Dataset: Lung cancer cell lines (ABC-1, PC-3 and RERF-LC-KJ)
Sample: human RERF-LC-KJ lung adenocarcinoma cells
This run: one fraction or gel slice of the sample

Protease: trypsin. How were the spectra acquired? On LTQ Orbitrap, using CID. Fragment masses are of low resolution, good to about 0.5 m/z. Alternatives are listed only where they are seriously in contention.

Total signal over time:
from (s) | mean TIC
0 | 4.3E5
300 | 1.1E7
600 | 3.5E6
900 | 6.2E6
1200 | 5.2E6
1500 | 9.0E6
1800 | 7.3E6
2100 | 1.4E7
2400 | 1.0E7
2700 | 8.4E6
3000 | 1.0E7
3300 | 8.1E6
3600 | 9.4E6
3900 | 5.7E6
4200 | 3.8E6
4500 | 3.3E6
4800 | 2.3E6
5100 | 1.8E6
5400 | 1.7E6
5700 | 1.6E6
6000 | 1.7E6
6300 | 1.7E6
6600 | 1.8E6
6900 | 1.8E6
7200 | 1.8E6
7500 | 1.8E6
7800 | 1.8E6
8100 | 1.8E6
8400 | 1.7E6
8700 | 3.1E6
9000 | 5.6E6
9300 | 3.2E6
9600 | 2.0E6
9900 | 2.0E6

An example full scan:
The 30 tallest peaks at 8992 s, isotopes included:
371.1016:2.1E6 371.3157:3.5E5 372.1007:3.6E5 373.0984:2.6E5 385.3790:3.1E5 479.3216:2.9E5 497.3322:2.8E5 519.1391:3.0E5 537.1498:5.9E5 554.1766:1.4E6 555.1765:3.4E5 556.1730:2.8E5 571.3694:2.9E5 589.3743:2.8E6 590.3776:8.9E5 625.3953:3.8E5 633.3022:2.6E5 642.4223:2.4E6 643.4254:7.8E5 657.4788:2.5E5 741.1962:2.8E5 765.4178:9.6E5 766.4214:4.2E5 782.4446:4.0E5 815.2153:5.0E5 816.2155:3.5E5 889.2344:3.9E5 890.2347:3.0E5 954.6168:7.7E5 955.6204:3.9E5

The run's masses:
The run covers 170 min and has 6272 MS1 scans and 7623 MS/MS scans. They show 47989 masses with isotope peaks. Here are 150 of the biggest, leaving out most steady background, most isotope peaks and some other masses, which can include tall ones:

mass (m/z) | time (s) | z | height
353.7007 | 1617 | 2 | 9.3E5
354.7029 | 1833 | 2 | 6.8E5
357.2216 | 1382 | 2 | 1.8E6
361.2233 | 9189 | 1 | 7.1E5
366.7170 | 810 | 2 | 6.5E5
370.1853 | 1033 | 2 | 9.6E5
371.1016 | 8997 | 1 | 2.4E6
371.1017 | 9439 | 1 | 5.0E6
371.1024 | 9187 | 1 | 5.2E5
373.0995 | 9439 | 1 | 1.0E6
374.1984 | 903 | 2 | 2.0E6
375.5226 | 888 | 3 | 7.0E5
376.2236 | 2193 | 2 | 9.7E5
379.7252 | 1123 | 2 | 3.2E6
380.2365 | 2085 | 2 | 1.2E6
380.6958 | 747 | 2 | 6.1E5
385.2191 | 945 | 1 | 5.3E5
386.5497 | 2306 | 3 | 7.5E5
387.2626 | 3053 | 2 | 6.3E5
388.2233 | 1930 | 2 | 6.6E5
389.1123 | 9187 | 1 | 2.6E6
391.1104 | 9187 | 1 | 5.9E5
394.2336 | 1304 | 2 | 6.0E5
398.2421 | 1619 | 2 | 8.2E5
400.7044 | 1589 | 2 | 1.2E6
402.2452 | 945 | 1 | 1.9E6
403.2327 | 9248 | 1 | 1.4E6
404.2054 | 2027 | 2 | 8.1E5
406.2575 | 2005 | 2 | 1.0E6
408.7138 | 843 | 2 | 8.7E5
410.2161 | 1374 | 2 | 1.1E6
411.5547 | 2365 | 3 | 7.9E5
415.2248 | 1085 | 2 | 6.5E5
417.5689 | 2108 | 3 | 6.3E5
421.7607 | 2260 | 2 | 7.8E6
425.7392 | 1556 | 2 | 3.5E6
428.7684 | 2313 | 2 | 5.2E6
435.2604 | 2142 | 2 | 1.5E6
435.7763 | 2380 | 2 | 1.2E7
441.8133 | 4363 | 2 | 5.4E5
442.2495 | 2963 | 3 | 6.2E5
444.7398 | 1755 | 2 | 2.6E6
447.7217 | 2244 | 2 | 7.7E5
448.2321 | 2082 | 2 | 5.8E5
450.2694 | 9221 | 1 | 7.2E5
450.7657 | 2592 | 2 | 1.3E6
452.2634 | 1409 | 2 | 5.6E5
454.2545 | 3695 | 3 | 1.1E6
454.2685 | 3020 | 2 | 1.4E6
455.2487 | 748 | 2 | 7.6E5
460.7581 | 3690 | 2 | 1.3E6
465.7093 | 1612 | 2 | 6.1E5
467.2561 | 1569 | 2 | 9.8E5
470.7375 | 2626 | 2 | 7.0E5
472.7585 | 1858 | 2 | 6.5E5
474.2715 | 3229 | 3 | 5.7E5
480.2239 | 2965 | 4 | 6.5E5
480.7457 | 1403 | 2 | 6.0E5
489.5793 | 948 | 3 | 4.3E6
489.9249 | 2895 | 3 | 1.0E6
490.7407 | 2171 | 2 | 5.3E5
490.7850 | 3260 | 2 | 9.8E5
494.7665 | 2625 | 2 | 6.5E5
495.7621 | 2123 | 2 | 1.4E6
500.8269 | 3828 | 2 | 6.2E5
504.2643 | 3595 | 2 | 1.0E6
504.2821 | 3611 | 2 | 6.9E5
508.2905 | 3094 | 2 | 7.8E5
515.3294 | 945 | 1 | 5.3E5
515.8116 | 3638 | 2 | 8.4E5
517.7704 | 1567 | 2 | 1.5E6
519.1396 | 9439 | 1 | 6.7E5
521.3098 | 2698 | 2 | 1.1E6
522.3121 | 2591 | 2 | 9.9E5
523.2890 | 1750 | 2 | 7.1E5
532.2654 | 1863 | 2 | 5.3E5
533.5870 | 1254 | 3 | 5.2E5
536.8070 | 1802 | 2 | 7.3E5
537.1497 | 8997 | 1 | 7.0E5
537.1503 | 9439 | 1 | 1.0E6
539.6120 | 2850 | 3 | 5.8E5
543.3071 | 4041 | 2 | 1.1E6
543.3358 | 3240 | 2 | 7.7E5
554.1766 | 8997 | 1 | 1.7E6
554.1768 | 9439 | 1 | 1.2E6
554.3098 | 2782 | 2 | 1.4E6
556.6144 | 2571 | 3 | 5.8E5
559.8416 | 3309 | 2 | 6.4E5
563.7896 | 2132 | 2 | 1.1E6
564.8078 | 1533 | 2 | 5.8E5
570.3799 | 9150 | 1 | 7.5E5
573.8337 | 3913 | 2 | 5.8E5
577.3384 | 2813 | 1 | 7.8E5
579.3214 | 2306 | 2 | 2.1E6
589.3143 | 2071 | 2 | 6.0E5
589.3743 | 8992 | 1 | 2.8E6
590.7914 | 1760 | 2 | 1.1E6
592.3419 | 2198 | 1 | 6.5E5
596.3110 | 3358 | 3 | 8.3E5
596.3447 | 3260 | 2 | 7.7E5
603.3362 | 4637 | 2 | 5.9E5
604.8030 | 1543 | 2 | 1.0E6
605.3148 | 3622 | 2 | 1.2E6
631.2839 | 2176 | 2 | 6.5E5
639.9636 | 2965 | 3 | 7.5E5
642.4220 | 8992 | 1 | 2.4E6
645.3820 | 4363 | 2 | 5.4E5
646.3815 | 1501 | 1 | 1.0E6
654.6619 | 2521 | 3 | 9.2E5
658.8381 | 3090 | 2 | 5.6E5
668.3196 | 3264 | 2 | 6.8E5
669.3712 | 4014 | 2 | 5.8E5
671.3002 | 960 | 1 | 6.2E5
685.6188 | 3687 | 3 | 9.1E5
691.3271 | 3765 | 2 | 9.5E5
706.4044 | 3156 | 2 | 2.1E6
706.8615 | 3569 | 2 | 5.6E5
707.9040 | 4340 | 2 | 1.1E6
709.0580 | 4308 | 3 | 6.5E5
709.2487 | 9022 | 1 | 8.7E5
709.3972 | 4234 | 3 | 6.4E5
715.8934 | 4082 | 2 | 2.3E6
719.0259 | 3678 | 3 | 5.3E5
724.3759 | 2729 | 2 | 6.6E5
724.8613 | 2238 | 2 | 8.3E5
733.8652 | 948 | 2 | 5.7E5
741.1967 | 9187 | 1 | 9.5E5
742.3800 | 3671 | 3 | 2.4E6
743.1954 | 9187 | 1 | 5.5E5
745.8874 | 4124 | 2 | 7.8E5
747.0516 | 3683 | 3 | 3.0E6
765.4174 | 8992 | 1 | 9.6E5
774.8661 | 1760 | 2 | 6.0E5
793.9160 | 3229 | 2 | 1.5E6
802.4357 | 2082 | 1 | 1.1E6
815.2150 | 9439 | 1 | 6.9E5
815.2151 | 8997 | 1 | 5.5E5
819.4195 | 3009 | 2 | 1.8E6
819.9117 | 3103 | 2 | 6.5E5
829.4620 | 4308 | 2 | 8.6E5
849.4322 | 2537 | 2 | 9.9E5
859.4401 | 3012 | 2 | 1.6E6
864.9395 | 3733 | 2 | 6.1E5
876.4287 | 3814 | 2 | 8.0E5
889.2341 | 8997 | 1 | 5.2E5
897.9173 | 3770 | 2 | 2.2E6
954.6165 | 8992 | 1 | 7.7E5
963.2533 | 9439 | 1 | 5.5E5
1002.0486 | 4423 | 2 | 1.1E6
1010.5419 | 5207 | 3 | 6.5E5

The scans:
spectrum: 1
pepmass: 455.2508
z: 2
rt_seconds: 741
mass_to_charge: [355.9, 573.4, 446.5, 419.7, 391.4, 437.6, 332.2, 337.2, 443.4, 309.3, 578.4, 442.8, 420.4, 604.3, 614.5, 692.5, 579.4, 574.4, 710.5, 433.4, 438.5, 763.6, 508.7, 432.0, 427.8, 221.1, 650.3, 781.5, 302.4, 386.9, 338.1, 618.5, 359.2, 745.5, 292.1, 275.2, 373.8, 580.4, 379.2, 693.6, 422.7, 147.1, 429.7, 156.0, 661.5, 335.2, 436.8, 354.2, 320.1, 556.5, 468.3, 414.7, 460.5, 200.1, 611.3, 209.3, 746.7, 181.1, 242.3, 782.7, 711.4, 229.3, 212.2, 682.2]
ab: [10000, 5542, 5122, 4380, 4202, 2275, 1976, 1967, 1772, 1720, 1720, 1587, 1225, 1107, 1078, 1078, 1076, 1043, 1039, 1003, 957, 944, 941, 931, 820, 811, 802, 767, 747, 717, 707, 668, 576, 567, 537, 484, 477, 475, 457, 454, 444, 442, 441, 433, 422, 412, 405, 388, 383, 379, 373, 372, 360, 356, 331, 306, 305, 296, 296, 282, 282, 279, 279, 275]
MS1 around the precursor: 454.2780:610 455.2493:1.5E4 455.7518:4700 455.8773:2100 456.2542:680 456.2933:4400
Sequences that fit:
1. AGAHLQGGAK: 0.99
Source protein: Glyceraldehyde-3-phosphate dehydrogenase (GAPDH, P04406)
Peak annotations:
147.1  y1
275.2  y3
309.3  a4 or b7-H2O^2+
332.2  y4
337.2  b4
355.9  y7^2+
391.4  y8^2+
419.7  y9^2+
446.5  precursor-H2O^2+
573.4  y6
574.4  y6 isotope
578.4  b6
710.5  y7
711.4  y7 isotope
745.5  b9-H2O
746.7  b9-H2O isotope
781.5  y8
782.7  y8 isotope

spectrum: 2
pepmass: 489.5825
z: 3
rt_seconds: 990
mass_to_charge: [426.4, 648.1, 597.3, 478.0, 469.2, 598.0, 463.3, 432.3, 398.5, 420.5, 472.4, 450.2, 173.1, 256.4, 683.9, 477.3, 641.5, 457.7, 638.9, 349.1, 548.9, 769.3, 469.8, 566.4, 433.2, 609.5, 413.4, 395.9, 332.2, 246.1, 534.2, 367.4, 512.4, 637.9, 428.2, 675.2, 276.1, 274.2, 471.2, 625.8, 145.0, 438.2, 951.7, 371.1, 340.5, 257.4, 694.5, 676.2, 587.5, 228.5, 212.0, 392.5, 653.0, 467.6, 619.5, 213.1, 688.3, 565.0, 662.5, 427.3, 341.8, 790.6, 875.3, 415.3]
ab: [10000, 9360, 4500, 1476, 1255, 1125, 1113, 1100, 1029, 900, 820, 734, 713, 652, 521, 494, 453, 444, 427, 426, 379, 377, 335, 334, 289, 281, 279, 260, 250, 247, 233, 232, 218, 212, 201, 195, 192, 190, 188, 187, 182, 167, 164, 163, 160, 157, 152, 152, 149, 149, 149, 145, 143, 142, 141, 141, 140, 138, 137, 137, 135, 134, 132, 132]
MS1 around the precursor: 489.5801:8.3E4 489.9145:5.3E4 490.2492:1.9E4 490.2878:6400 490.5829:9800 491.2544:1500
Sequences that fit:
1. TATPQQAQEVHEK: 0.99
Source protein: Triosephosphate isomerase (TPI1, P60174)
Peak annotations:
173.1  b2
246.1  a3
398.5  y10^3+
420.5  y7^2+
426.4  y11-H2O^3+
432.3  y11^3+
469.2  b9-H2O^2+
478.0  b9^2+
512.4  y4
548.9  y9^2+
597.3  y10^2+
638.9  y11-H2O^2+
641.5  y5
648.1  y11^2+
769.3  y6

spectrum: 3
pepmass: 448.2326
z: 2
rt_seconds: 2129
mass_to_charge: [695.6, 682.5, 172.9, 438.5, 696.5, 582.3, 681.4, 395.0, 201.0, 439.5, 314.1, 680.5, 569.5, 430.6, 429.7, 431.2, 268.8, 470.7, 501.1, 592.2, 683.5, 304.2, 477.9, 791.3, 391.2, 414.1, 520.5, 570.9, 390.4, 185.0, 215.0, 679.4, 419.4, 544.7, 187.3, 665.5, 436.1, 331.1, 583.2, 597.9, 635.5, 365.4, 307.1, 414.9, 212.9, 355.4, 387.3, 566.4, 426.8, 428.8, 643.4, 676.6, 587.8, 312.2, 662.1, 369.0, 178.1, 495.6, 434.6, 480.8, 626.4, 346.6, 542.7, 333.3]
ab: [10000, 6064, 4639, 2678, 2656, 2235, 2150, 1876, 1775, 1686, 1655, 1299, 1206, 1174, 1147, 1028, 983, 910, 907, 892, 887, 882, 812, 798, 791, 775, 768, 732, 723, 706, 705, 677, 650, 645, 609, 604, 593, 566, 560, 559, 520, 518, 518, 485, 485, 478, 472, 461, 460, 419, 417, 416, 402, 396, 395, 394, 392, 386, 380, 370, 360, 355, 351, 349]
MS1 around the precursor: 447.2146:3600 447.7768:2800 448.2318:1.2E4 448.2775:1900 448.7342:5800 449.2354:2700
Sequences that fit:
1. SILYDER: 0.80
Source protein: Proteasome subunit alpha type-2 (PSMA2, P25787), if the peptide is right
Peak annotations:
172.9  a2
201.0  b2
304.2  y2
314.1  b3
582.3  y4
583.2  y4 isotope
592.2  b5
695.6  y5
696.5  y5 isotope

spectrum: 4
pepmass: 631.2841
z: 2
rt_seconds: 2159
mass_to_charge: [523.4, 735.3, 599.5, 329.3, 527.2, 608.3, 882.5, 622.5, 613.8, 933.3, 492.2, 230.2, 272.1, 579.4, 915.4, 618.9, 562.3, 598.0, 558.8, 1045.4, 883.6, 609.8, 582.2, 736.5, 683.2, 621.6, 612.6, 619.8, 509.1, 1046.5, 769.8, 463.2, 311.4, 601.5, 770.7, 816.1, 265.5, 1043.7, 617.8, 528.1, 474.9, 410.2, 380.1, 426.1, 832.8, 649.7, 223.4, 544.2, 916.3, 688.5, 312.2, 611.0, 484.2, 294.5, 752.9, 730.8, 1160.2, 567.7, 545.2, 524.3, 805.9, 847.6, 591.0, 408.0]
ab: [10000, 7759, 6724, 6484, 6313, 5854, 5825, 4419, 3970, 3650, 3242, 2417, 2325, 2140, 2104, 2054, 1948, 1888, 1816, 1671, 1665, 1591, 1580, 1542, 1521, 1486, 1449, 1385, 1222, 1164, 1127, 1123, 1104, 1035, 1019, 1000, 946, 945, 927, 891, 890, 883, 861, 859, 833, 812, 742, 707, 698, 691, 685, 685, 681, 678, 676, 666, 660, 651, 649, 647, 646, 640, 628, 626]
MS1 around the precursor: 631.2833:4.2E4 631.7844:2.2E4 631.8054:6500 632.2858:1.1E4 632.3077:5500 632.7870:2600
Sequences that fit:
1. TDYM[+15.9949]VGSYGPR: 0.99
Source protein: Rho GDP-dissociation inhibitor 1 (ARHGDIA, P52565)
Peak annotations:
272.1  y2
312.2  y3-NH3
329.3  y3
380.1  b3
492.2  y4
509.1  b4-H2O
523.4  y9^2+
527.2  b4
528.1  b4 isotope
562.3  y5-NH3
579.4  y5
608.3  b5-H2O
622.5  precursor-H2O^2+
683.2  b6
735.3  y7
736.5  y7 isotope
882.5  y8
883.6  y8 isotope
915.4  b8-H2O
916.3  b8-H2O isotope
933.3  b8
1045.4  y9
1046.5  y9 isotope

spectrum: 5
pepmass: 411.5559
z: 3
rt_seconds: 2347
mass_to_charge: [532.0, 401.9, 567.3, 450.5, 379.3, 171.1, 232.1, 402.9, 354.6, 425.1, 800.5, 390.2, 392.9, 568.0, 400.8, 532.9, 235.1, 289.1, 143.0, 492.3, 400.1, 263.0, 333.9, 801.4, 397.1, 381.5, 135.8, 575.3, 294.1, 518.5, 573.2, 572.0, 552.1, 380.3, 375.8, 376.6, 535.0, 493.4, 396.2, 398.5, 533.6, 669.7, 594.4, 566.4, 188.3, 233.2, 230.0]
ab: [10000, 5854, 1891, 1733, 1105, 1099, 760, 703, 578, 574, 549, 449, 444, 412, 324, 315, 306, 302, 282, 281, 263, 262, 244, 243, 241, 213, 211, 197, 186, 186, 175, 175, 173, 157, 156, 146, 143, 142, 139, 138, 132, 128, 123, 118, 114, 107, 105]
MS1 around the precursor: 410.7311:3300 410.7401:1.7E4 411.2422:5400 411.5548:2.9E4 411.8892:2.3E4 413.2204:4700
Sequences that fit:
1. VAYVSFGPHAGK: 0.90
Source protein: Large ribosomal subunit protein eL14 (RPL14, P50914)
Peak annotations:
143.0  a2
171.1  b2
400.8  y8^2+
401.9  b8-H2O^2+
450.5  y9^2+
532.0  y10^2+
567.3  y11^2+
800.5  y8
801.4  y8 isotope

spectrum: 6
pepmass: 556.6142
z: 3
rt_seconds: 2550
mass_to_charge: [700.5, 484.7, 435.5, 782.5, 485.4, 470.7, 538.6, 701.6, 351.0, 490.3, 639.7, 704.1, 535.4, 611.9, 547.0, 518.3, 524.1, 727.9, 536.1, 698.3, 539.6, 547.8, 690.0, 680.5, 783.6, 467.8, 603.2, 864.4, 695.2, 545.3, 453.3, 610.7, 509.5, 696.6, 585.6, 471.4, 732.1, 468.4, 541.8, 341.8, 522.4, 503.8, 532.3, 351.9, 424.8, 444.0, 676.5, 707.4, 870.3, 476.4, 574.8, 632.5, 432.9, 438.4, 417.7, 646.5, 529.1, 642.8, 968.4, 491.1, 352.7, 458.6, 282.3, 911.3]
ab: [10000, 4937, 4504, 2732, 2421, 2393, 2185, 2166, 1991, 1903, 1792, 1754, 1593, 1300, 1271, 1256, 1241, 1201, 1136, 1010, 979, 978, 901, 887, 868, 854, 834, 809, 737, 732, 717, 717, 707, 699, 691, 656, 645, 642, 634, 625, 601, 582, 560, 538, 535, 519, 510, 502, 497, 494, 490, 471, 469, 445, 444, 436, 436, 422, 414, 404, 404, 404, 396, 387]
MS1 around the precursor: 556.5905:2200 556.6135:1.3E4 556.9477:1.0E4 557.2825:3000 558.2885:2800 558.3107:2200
Sequences that fit:
1. NM[+15.9949]QNVEHVPLSLDR: 0.99
Source protein: Proteasome subunit beta type-1 (PSMB1, P20618)
Peak annotations:
351.0  y6^2+
435.5  b7^2+
484.7  b8^2+
490.3  y4
491.1  y4 isotope
603.2  b5 or y5
639.7  y11^2+
690.0  b12^2+
700.5  y6
701.6  y6 isotope
704.1  y12^2+
968.4  b8

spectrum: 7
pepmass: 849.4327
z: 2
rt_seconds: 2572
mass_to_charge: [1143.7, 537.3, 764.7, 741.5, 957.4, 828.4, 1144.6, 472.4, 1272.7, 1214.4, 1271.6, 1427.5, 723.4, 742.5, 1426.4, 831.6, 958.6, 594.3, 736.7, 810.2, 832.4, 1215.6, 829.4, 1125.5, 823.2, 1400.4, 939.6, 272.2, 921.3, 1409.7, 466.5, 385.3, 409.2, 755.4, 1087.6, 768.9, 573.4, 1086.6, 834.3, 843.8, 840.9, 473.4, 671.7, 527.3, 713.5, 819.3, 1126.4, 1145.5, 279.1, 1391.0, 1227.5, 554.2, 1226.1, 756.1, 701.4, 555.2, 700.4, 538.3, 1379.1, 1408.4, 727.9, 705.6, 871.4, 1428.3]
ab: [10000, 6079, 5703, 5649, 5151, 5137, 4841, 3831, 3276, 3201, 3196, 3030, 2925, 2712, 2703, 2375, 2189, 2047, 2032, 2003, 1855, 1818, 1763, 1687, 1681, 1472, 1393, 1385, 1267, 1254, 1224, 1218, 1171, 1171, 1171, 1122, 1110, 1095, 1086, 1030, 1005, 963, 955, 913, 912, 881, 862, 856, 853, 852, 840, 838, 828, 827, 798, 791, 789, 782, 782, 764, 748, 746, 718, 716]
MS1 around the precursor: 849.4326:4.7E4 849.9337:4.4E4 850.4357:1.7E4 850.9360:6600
Sequences that fit:
1. GLGAGAGAGEESPATSLPR: 0.99
Source protein: Membrane-associated progesterone receptor component 2 (PGRMC2, O15173)
Peak annotations:
272.2  y2
385.3  y3
409.2  b6-H2O
472.4  y4
473.4  y4 isotope
527.3  a8
537.3  b8-H2O
538.3  b8-H2O isotope
573.4  y5
594.3  b9-H2O
700.4  y15^2+
723.4  b10-H2O or y7-H2O
741.5  y7 or b10
764.7  y17^2+
828.4  y8
829.4  y8 isotope
939.6  y9-H2O or b12-H2O
957.4  y9 or b12
1086.6  y10
1125.5  b14
1126.4  b14 isotope
1143.7  y11
1144.6  y11 isotope
1214.4  y12
1215.6  y12 isotope
1271.6  y13
1408.4  b17-H2O

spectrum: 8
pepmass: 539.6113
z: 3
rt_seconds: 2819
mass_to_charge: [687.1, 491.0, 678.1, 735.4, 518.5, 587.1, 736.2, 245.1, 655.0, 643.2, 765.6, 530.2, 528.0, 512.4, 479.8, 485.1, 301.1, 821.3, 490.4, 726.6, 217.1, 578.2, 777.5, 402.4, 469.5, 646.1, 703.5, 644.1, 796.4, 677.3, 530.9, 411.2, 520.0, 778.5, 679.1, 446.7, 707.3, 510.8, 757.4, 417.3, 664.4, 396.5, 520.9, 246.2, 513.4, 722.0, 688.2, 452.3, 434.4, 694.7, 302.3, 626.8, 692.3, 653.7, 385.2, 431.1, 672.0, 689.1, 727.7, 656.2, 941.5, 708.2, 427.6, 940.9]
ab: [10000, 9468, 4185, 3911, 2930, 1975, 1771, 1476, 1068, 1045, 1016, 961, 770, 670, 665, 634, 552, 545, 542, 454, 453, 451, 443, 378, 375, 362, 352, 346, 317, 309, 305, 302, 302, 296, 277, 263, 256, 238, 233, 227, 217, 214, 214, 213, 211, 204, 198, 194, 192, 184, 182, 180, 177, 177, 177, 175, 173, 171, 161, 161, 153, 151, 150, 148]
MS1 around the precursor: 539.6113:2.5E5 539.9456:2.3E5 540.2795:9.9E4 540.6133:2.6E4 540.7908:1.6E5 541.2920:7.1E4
Sequences that fit:
1. FPSLLTHNENM[+15.9949]VAK: 0.99
Source protein: Large ribosomal subunit protein uL1 (RPL10A, P62906)
Peak annotations:
217.1  a2
245.1  b2
411.2  y7^2+
479.8  y8^2+
491.0  y13^3+
530.2  y9^2+
587.1  y10^2+
643.2  y11^2+
687.1  y12^2+
707.3  y6
708.2  y6 isotope
735.4  y13^2+
736.2  b13^2+
796.4  b7
821.3  y7

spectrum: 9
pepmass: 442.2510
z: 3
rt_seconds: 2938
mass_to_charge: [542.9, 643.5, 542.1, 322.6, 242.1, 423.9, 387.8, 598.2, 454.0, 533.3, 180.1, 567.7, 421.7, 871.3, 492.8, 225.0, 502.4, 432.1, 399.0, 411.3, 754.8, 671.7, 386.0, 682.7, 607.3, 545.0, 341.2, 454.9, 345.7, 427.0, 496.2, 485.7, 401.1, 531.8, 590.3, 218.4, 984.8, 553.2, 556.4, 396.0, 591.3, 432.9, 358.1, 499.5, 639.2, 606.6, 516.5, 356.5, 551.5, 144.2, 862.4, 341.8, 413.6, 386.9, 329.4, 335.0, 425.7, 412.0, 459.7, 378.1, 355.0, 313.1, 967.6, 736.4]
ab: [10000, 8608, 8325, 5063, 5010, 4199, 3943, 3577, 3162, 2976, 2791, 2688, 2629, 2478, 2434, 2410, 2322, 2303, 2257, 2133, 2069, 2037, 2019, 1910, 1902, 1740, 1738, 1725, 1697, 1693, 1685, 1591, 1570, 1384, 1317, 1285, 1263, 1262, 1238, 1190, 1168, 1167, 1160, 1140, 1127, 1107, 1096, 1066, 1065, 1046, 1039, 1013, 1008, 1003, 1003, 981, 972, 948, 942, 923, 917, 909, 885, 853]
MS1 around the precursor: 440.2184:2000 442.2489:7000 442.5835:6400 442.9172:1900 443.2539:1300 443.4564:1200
Sequences that fit:
1. IQVLVEPDHFK: 0.99
Source protein: Galectin-3 (LGALS3, P17931)
Peak annotations:
242.1  b2
313.1  a3 or y5-H2O^2+
322.6  y5^2+
341.2  b3
341.8  b6^2+
454.0  b4
492.8  y8^2+
516.5  b9^2+
542.1  y9^2+
606.6  y10^2+
643.5  y5
871.3  y7

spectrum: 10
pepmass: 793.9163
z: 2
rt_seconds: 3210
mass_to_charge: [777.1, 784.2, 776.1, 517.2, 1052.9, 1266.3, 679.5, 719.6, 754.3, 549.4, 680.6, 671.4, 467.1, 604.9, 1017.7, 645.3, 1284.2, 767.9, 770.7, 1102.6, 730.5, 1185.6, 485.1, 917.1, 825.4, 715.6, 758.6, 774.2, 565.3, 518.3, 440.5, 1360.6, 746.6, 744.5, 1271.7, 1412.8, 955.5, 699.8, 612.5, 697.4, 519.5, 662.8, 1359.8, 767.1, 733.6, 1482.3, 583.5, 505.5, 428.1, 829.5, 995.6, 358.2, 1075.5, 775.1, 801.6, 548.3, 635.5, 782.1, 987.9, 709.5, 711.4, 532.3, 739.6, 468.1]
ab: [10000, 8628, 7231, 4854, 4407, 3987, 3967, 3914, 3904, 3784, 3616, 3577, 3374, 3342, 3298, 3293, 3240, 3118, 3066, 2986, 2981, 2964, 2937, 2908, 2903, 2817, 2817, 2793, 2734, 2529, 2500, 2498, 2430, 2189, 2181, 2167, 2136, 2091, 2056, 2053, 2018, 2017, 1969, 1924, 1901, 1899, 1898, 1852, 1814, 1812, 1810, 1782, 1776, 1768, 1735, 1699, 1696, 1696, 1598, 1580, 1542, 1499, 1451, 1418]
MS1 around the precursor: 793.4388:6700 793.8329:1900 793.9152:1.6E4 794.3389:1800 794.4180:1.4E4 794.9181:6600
Sequences that fit:
1. NLGSINTELQDVQR: 0.99
Source protein: Vesicle-trafficking protein SEC22b (SEC22B, O75396)
Peak annotations:
467.1  b5-H2O
485.1  b5
517.2  y4
645.3  y5
758.6  y6
829.5  b8
1102.6  y9
1185.6  b11
1359.8  y12
1412.8  b13

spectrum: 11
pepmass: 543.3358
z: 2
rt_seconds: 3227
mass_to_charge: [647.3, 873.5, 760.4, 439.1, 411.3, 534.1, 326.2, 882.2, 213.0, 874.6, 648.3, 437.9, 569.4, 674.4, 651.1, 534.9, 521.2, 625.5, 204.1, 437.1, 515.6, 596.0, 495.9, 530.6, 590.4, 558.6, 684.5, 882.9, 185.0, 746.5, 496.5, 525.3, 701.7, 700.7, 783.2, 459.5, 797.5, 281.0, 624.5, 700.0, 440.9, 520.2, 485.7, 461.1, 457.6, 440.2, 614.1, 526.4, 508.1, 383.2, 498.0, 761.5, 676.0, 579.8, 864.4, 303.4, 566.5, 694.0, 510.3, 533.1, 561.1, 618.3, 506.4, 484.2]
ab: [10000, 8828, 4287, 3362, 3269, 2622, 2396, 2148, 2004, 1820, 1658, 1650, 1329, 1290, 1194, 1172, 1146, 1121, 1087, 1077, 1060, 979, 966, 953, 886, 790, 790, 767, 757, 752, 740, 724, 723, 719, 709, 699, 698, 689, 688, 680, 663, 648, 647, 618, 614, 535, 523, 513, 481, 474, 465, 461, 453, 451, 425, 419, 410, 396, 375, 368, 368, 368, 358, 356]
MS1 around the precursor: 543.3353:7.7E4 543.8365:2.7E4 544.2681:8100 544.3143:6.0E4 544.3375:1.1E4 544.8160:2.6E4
Sequences that fit:
1. LVLLGESAVGK: 0.99
Source protein: Ras-related protein Rab-5C (RAB5C, P51148) (or a close relative)
Peak annotations:
185.0  a2
204.1  y2
213.0  b2
326.2  b3
411.3  a4
437.1  y9^2+
439.1  b4
440.2  b4 isotope
461.1  y5
534.1  precursor-H2O^2+
590.4  y6
625.5  b6
647.3  y7
648.3  y7 isotope
760.4  y8
761.5  y8 isotope
864.4  b9-H2O
873.5  y9
874.6  y9 isotope

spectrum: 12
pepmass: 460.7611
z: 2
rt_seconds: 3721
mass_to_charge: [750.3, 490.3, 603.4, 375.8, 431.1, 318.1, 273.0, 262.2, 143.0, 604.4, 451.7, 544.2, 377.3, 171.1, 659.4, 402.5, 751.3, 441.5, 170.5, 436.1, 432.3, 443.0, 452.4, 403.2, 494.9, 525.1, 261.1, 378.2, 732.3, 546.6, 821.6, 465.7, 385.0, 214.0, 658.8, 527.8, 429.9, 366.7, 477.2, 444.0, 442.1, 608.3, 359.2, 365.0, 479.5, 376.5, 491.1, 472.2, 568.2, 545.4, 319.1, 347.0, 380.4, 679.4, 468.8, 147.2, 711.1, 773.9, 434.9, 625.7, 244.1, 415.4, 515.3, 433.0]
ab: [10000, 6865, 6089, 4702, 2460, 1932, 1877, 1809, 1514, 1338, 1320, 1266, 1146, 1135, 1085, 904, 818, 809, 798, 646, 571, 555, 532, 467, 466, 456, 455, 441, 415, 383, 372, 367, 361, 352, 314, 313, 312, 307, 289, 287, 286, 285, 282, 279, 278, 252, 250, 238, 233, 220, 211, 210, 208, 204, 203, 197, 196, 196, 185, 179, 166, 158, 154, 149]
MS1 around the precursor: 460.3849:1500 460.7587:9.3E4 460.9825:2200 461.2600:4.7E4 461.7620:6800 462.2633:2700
Sequences that fit:
1. GLFIIDDK: 0.99
Source protein: Peroxiredoxin-1 (PRDX1, Q06830) (or a close relative)
Peak annotations:
143.0  a2
147.2  y1
171.1  b2
262.2  y2
318.1  b3
359.2  y3-H2O
375.8  y6^2+
377.3  y3
431.1  b4
451.7  precursor-H2O^2+
472.2  y4-H2O
490.3  y4
491.1  y4 isotope
544.2  b5
545.4  b5 isotope
603.4  y5
604.4  y5 isotope
659.4  b6
732.3  y6-H2O
750.3  y6
751.3  y6 isotope

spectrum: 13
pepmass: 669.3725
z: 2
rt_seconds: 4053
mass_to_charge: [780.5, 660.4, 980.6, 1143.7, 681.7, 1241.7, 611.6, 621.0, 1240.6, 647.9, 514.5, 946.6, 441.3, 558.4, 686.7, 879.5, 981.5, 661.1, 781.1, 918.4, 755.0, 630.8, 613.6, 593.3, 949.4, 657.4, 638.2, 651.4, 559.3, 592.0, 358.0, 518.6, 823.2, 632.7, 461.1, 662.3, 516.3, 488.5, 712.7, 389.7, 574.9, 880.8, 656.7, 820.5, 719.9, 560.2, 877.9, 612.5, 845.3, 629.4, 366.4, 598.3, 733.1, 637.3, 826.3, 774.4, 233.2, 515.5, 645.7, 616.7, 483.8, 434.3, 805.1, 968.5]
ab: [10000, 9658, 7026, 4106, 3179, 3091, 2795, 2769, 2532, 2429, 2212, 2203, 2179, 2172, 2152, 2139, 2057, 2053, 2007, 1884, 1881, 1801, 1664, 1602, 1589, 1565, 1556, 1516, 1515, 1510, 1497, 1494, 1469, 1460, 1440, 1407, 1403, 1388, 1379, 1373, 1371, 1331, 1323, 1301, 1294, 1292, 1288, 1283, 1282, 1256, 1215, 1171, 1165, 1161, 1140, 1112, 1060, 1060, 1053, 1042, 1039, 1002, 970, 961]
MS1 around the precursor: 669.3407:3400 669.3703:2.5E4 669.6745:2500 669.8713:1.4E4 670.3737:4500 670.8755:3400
Sequences that fit:
1. PPYTVVYFPVR: 0.99
Source protein: Glutathione S-transferase P (GSTP1, P09211)
Peak annotations:
441.3  b4-H2O
558.4  b5
621.0  y10^2+
629.4  a6
657.4  b6
660.4  precursor-H2O^2+
780.5  y6
820.5  b7
879.5  y7
949.4  b8-H2O
980.6  y8
981.5  y8 isotope
1143.7  y9
1240.6  y10

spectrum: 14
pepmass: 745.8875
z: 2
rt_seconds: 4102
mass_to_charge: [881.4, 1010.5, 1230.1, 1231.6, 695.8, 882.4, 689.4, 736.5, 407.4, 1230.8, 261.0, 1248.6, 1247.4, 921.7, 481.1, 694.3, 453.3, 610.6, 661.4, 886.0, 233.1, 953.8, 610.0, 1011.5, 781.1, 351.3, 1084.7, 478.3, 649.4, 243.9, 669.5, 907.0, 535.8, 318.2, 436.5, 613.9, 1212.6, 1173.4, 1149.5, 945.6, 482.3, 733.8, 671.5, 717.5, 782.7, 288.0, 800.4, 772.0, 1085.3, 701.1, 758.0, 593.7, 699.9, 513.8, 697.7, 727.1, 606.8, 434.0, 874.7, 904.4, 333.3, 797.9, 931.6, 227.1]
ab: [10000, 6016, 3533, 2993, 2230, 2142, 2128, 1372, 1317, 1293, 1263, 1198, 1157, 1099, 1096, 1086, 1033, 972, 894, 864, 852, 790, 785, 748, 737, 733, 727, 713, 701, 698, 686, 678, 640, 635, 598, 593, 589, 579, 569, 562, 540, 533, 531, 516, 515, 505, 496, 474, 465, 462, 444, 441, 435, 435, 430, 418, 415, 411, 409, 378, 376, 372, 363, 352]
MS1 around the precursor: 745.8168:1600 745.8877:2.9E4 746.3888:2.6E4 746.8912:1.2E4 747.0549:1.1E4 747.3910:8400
Sequences that fit:
1. LFGYEPTIYYPK: 0.99
Source protein: NAD(P)H-hydrate epimerase (NAXE, Q8NCW5)
Peak annotations:
227.1  y2-NH3
233.1  a2
261.0  b2
318.2  b3
407.4  y3
453.3  a4
481.1  b4
689.4  y11^2+ or b6-H2O
881.4  y7
882.4  y7 isotope
1010.5  y8
1011.5  y8 isotope
1084.7  b9
1212.6  y10-H2O
1230.1  y10
1247.4  b10

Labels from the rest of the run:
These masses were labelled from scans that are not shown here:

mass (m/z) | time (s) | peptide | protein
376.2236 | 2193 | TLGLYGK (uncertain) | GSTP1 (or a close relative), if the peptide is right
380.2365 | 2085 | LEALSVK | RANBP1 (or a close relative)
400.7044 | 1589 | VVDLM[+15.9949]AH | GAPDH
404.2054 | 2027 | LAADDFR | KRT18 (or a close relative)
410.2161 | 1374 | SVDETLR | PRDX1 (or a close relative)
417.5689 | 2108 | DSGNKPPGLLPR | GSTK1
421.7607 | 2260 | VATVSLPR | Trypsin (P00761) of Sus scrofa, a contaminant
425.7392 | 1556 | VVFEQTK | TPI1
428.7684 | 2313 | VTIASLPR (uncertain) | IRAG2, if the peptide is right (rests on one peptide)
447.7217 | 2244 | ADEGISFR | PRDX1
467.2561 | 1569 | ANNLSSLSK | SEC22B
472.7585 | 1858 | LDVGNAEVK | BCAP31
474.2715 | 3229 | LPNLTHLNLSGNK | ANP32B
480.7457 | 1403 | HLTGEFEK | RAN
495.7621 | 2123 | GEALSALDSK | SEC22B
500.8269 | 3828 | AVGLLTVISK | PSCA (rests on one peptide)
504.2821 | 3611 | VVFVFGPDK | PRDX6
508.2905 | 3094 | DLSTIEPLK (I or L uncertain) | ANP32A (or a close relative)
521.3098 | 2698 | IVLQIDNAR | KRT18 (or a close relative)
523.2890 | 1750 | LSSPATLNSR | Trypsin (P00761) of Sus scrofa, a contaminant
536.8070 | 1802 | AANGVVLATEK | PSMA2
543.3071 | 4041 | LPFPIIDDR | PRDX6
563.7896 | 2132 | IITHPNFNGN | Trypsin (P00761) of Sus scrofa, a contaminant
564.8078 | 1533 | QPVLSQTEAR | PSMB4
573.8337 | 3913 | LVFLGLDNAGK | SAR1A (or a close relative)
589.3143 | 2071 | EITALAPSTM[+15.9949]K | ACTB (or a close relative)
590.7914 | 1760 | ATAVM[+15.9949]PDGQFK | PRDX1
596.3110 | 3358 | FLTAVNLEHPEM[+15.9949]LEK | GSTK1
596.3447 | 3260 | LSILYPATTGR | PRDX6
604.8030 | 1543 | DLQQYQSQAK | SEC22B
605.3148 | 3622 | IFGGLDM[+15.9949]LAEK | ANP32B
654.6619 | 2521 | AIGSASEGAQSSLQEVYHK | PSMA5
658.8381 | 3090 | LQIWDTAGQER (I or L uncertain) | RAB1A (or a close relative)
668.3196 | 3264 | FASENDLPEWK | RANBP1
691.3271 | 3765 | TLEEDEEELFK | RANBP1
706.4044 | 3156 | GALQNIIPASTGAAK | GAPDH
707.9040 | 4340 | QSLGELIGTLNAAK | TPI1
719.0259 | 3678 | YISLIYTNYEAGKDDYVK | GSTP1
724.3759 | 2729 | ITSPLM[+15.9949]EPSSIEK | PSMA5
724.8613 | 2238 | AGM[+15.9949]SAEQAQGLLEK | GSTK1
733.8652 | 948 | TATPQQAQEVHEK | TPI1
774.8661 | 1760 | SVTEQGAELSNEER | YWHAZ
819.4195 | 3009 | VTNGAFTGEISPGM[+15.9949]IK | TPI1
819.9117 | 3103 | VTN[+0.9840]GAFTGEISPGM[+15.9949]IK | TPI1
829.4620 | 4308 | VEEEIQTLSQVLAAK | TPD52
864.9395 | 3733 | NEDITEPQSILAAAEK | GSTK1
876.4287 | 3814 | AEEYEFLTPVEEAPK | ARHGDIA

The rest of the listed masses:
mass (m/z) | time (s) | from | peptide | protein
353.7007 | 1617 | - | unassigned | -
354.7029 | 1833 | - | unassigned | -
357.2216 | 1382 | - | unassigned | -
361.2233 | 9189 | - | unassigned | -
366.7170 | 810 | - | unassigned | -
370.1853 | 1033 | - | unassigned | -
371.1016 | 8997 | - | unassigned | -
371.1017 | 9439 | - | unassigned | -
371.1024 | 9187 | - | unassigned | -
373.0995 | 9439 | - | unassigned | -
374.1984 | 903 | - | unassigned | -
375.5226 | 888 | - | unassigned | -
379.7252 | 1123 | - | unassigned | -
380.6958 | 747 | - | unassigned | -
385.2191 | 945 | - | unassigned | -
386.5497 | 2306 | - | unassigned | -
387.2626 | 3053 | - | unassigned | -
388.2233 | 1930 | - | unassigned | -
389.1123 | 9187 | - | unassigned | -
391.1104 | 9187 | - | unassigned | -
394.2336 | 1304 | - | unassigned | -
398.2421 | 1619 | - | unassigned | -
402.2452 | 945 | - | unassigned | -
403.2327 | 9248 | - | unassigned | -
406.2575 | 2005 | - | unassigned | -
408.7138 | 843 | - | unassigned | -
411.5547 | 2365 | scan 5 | VAYVSFGPHAGK | RPL14
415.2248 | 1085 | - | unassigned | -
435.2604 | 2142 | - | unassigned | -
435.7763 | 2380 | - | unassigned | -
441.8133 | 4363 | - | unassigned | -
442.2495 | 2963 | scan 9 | IQVLVEPDHFK | LGALS3
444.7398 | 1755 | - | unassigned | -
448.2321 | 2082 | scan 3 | SILYDER (uncertain) | PSMA2, if the peptide is right
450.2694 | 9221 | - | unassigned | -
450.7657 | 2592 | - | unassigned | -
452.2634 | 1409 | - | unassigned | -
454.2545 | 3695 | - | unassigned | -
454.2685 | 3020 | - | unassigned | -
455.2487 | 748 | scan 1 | AGAHLQGGAK | GAPDH
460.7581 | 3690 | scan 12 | GLFIIDDK | PRDX1 (or a close relative)
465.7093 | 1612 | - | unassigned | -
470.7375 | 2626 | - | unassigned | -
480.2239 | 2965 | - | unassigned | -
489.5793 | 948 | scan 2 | TATPQQAQEVHEK | TPI1
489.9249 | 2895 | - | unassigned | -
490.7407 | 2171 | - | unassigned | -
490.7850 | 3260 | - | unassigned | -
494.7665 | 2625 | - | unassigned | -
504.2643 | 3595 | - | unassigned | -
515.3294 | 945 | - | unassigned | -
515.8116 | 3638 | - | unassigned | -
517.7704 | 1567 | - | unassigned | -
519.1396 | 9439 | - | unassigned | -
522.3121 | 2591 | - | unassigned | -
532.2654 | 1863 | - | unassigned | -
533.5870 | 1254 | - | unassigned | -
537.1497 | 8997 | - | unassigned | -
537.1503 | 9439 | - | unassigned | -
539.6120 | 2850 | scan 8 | FPSLLTHNENM[+15.9949]VAK | RPL10A
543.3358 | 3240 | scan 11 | LVLLGESAVGK | RAB5C (or a close relative)
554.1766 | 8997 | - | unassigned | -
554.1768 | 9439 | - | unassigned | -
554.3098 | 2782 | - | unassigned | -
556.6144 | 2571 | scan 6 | NM[+15.9949]QNVEHVPLSLDR | PSMB1
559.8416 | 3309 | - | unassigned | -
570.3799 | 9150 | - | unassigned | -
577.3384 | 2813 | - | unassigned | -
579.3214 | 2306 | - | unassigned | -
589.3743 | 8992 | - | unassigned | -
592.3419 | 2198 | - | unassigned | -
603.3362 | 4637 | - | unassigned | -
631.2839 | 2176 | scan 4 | TDYM[+15.9949]VGSYGPR | ARHGDIA
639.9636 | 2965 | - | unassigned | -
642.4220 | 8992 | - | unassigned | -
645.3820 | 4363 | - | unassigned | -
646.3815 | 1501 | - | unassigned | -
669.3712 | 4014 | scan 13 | PPYTVVYFPVR | GSTP1
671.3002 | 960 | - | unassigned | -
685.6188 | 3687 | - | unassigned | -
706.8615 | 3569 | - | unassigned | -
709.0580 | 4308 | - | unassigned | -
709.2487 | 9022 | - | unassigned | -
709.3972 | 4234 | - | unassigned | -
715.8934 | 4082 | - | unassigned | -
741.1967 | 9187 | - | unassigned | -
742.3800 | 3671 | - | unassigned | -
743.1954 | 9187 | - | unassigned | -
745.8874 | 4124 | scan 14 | LFGYEPTIYYPK | NAXE
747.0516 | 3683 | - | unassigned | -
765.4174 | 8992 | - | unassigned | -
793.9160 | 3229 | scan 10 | NLGSINTELQDVQR | SEC22B
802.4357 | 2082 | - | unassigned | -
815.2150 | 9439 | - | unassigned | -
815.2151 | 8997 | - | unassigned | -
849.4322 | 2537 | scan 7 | GLGAGAGAGEESPATSLPR | PGRMC2
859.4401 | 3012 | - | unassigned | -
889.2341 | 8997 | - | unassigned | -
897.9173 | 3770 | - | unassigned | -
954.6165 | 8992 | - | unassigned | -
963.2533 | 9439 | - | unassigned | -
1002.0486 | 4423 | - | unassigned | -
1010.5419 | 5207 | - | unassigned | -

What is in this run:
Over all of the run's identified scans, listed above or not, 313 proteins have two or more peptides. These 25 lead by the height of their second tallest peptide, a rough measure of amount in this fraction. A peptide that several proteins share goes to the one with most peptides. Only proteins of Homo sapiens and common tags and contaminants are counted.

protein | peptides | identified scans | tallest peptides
Triosephosphate isomerase (TPI1, P60174) | 11 | 50 | 4.3E6 3.9E6 3.5E6
Trypsin (P00761, Sus scrofa), a common contaminant | 10 | 30 | 7.8E6 3.2E6 1.1E6
Glyceraldehyde-3-phosphate dehydrogenase (GAPDH, P04406) | 11 | 20 | 2.1E6 2.0E6 1.2E6
Vesicle-trafficking protein SEC22b (SEC22B, O75396) | 10 | 29 | 1.5E6 1.4E6 1.0E6
Peroxiredoxin-1 (PRDX1, Q06830) | 8 | 21 | 1.3E6 1.2E6 1.1E6
Ran-specific GTPase-activating protein (RANBP1, P43487) | 6 | 8 | 1.2E6 9.5E5 6.8E5
Glutathione S-transferase kappa 1 (GSTK1, Q9Y2Q3) | 11 | 24 | 8.3E5 8.3E5 6.3E5
Keratin, type I cytoskeletal 18 (KRT18, P05783) | 18 | 26 | 1.1E6 8.1E5 6.7E5
Peroxiredoxin-6 (PRDX6, P30041) | 9 | 17 | 1.1E6 7.7E5 6.9E5
Proteasome subunit alpha type-5 (PSMA5, P28066) | 5 | 7 | 9.2E5 6.6E5 1.4E5
Rho GDP-dissociation inhibitor 1 (ARHGDIA, P52565) | 8 | 15 | 8.0E5 6.5E5 5.0E5
GTP-binding nuclear protein Ran (RAN, P62826) | 6 | 9 | 8.8E5 6.0E5 6.0E5
Glutathione S-transferase P (GSTP1, P09211) | 12 | 22 | 9.7E5 5.8E5 5.3E5
Proteasome subunit alpha type-2 (PSMA2, P25787) | 7 | 12 | 7.3E5 5.8E5 5.1E5
Large ribosomal subunit protein uL1 (RPL10A, P62906) | 5 | 9 | 9.3E5 5.8E5 2.9E5
Actin, cytoplasmic 1 (ACTB, P60709) (or a close relative) | 10 | 14 | 6.0E5 5.7E5 4.9E5
Acidic leucine-rich nuclear phosphoprotein 32 family member B (ANP32B, Q92688) | 2 | 2 | 1.2E6 5.7E5
Ras-related protein Rab-1A (RAB1A, P62820) | 12 | 18 | 1.3E6 5.6E5 3.5E5
Thioredoxin-dependent peroxide reductase, mitochondrial (PRDX3, P30048) | 9 | 13 | 6.4E5 4.9E5 4.7E5
Phosphoglycerate mutase 1 (PGAM1, P18669) | 8 | 12 | 4.7E5 4.7E5 4.3E5
Galectin-3 (LGALS3, P17931) | 6 | 12 | 6.2E5 4.7E5 4.6E5
Keratin, type II cytoskeletal 8 (KRT8, P05787) | 18 | 25 | 4.9E5 4.6E5 4.1E5
Elongation factor 1-alpha 1 (EEF1A1, P68104) (or a close relative) | 8 | 11 | 5.0E5 4.5E5 2.8E5
Keratin, type I cytoskeletal 19 (KRT19, P08727) | 20 | 27 | 6.4E5 4.4E5 4.0E5
14-3-3 protein zeta/delta (YWHAZ, P63104) | 8 | 10 | 6.0E5 4.4E5 3.2E5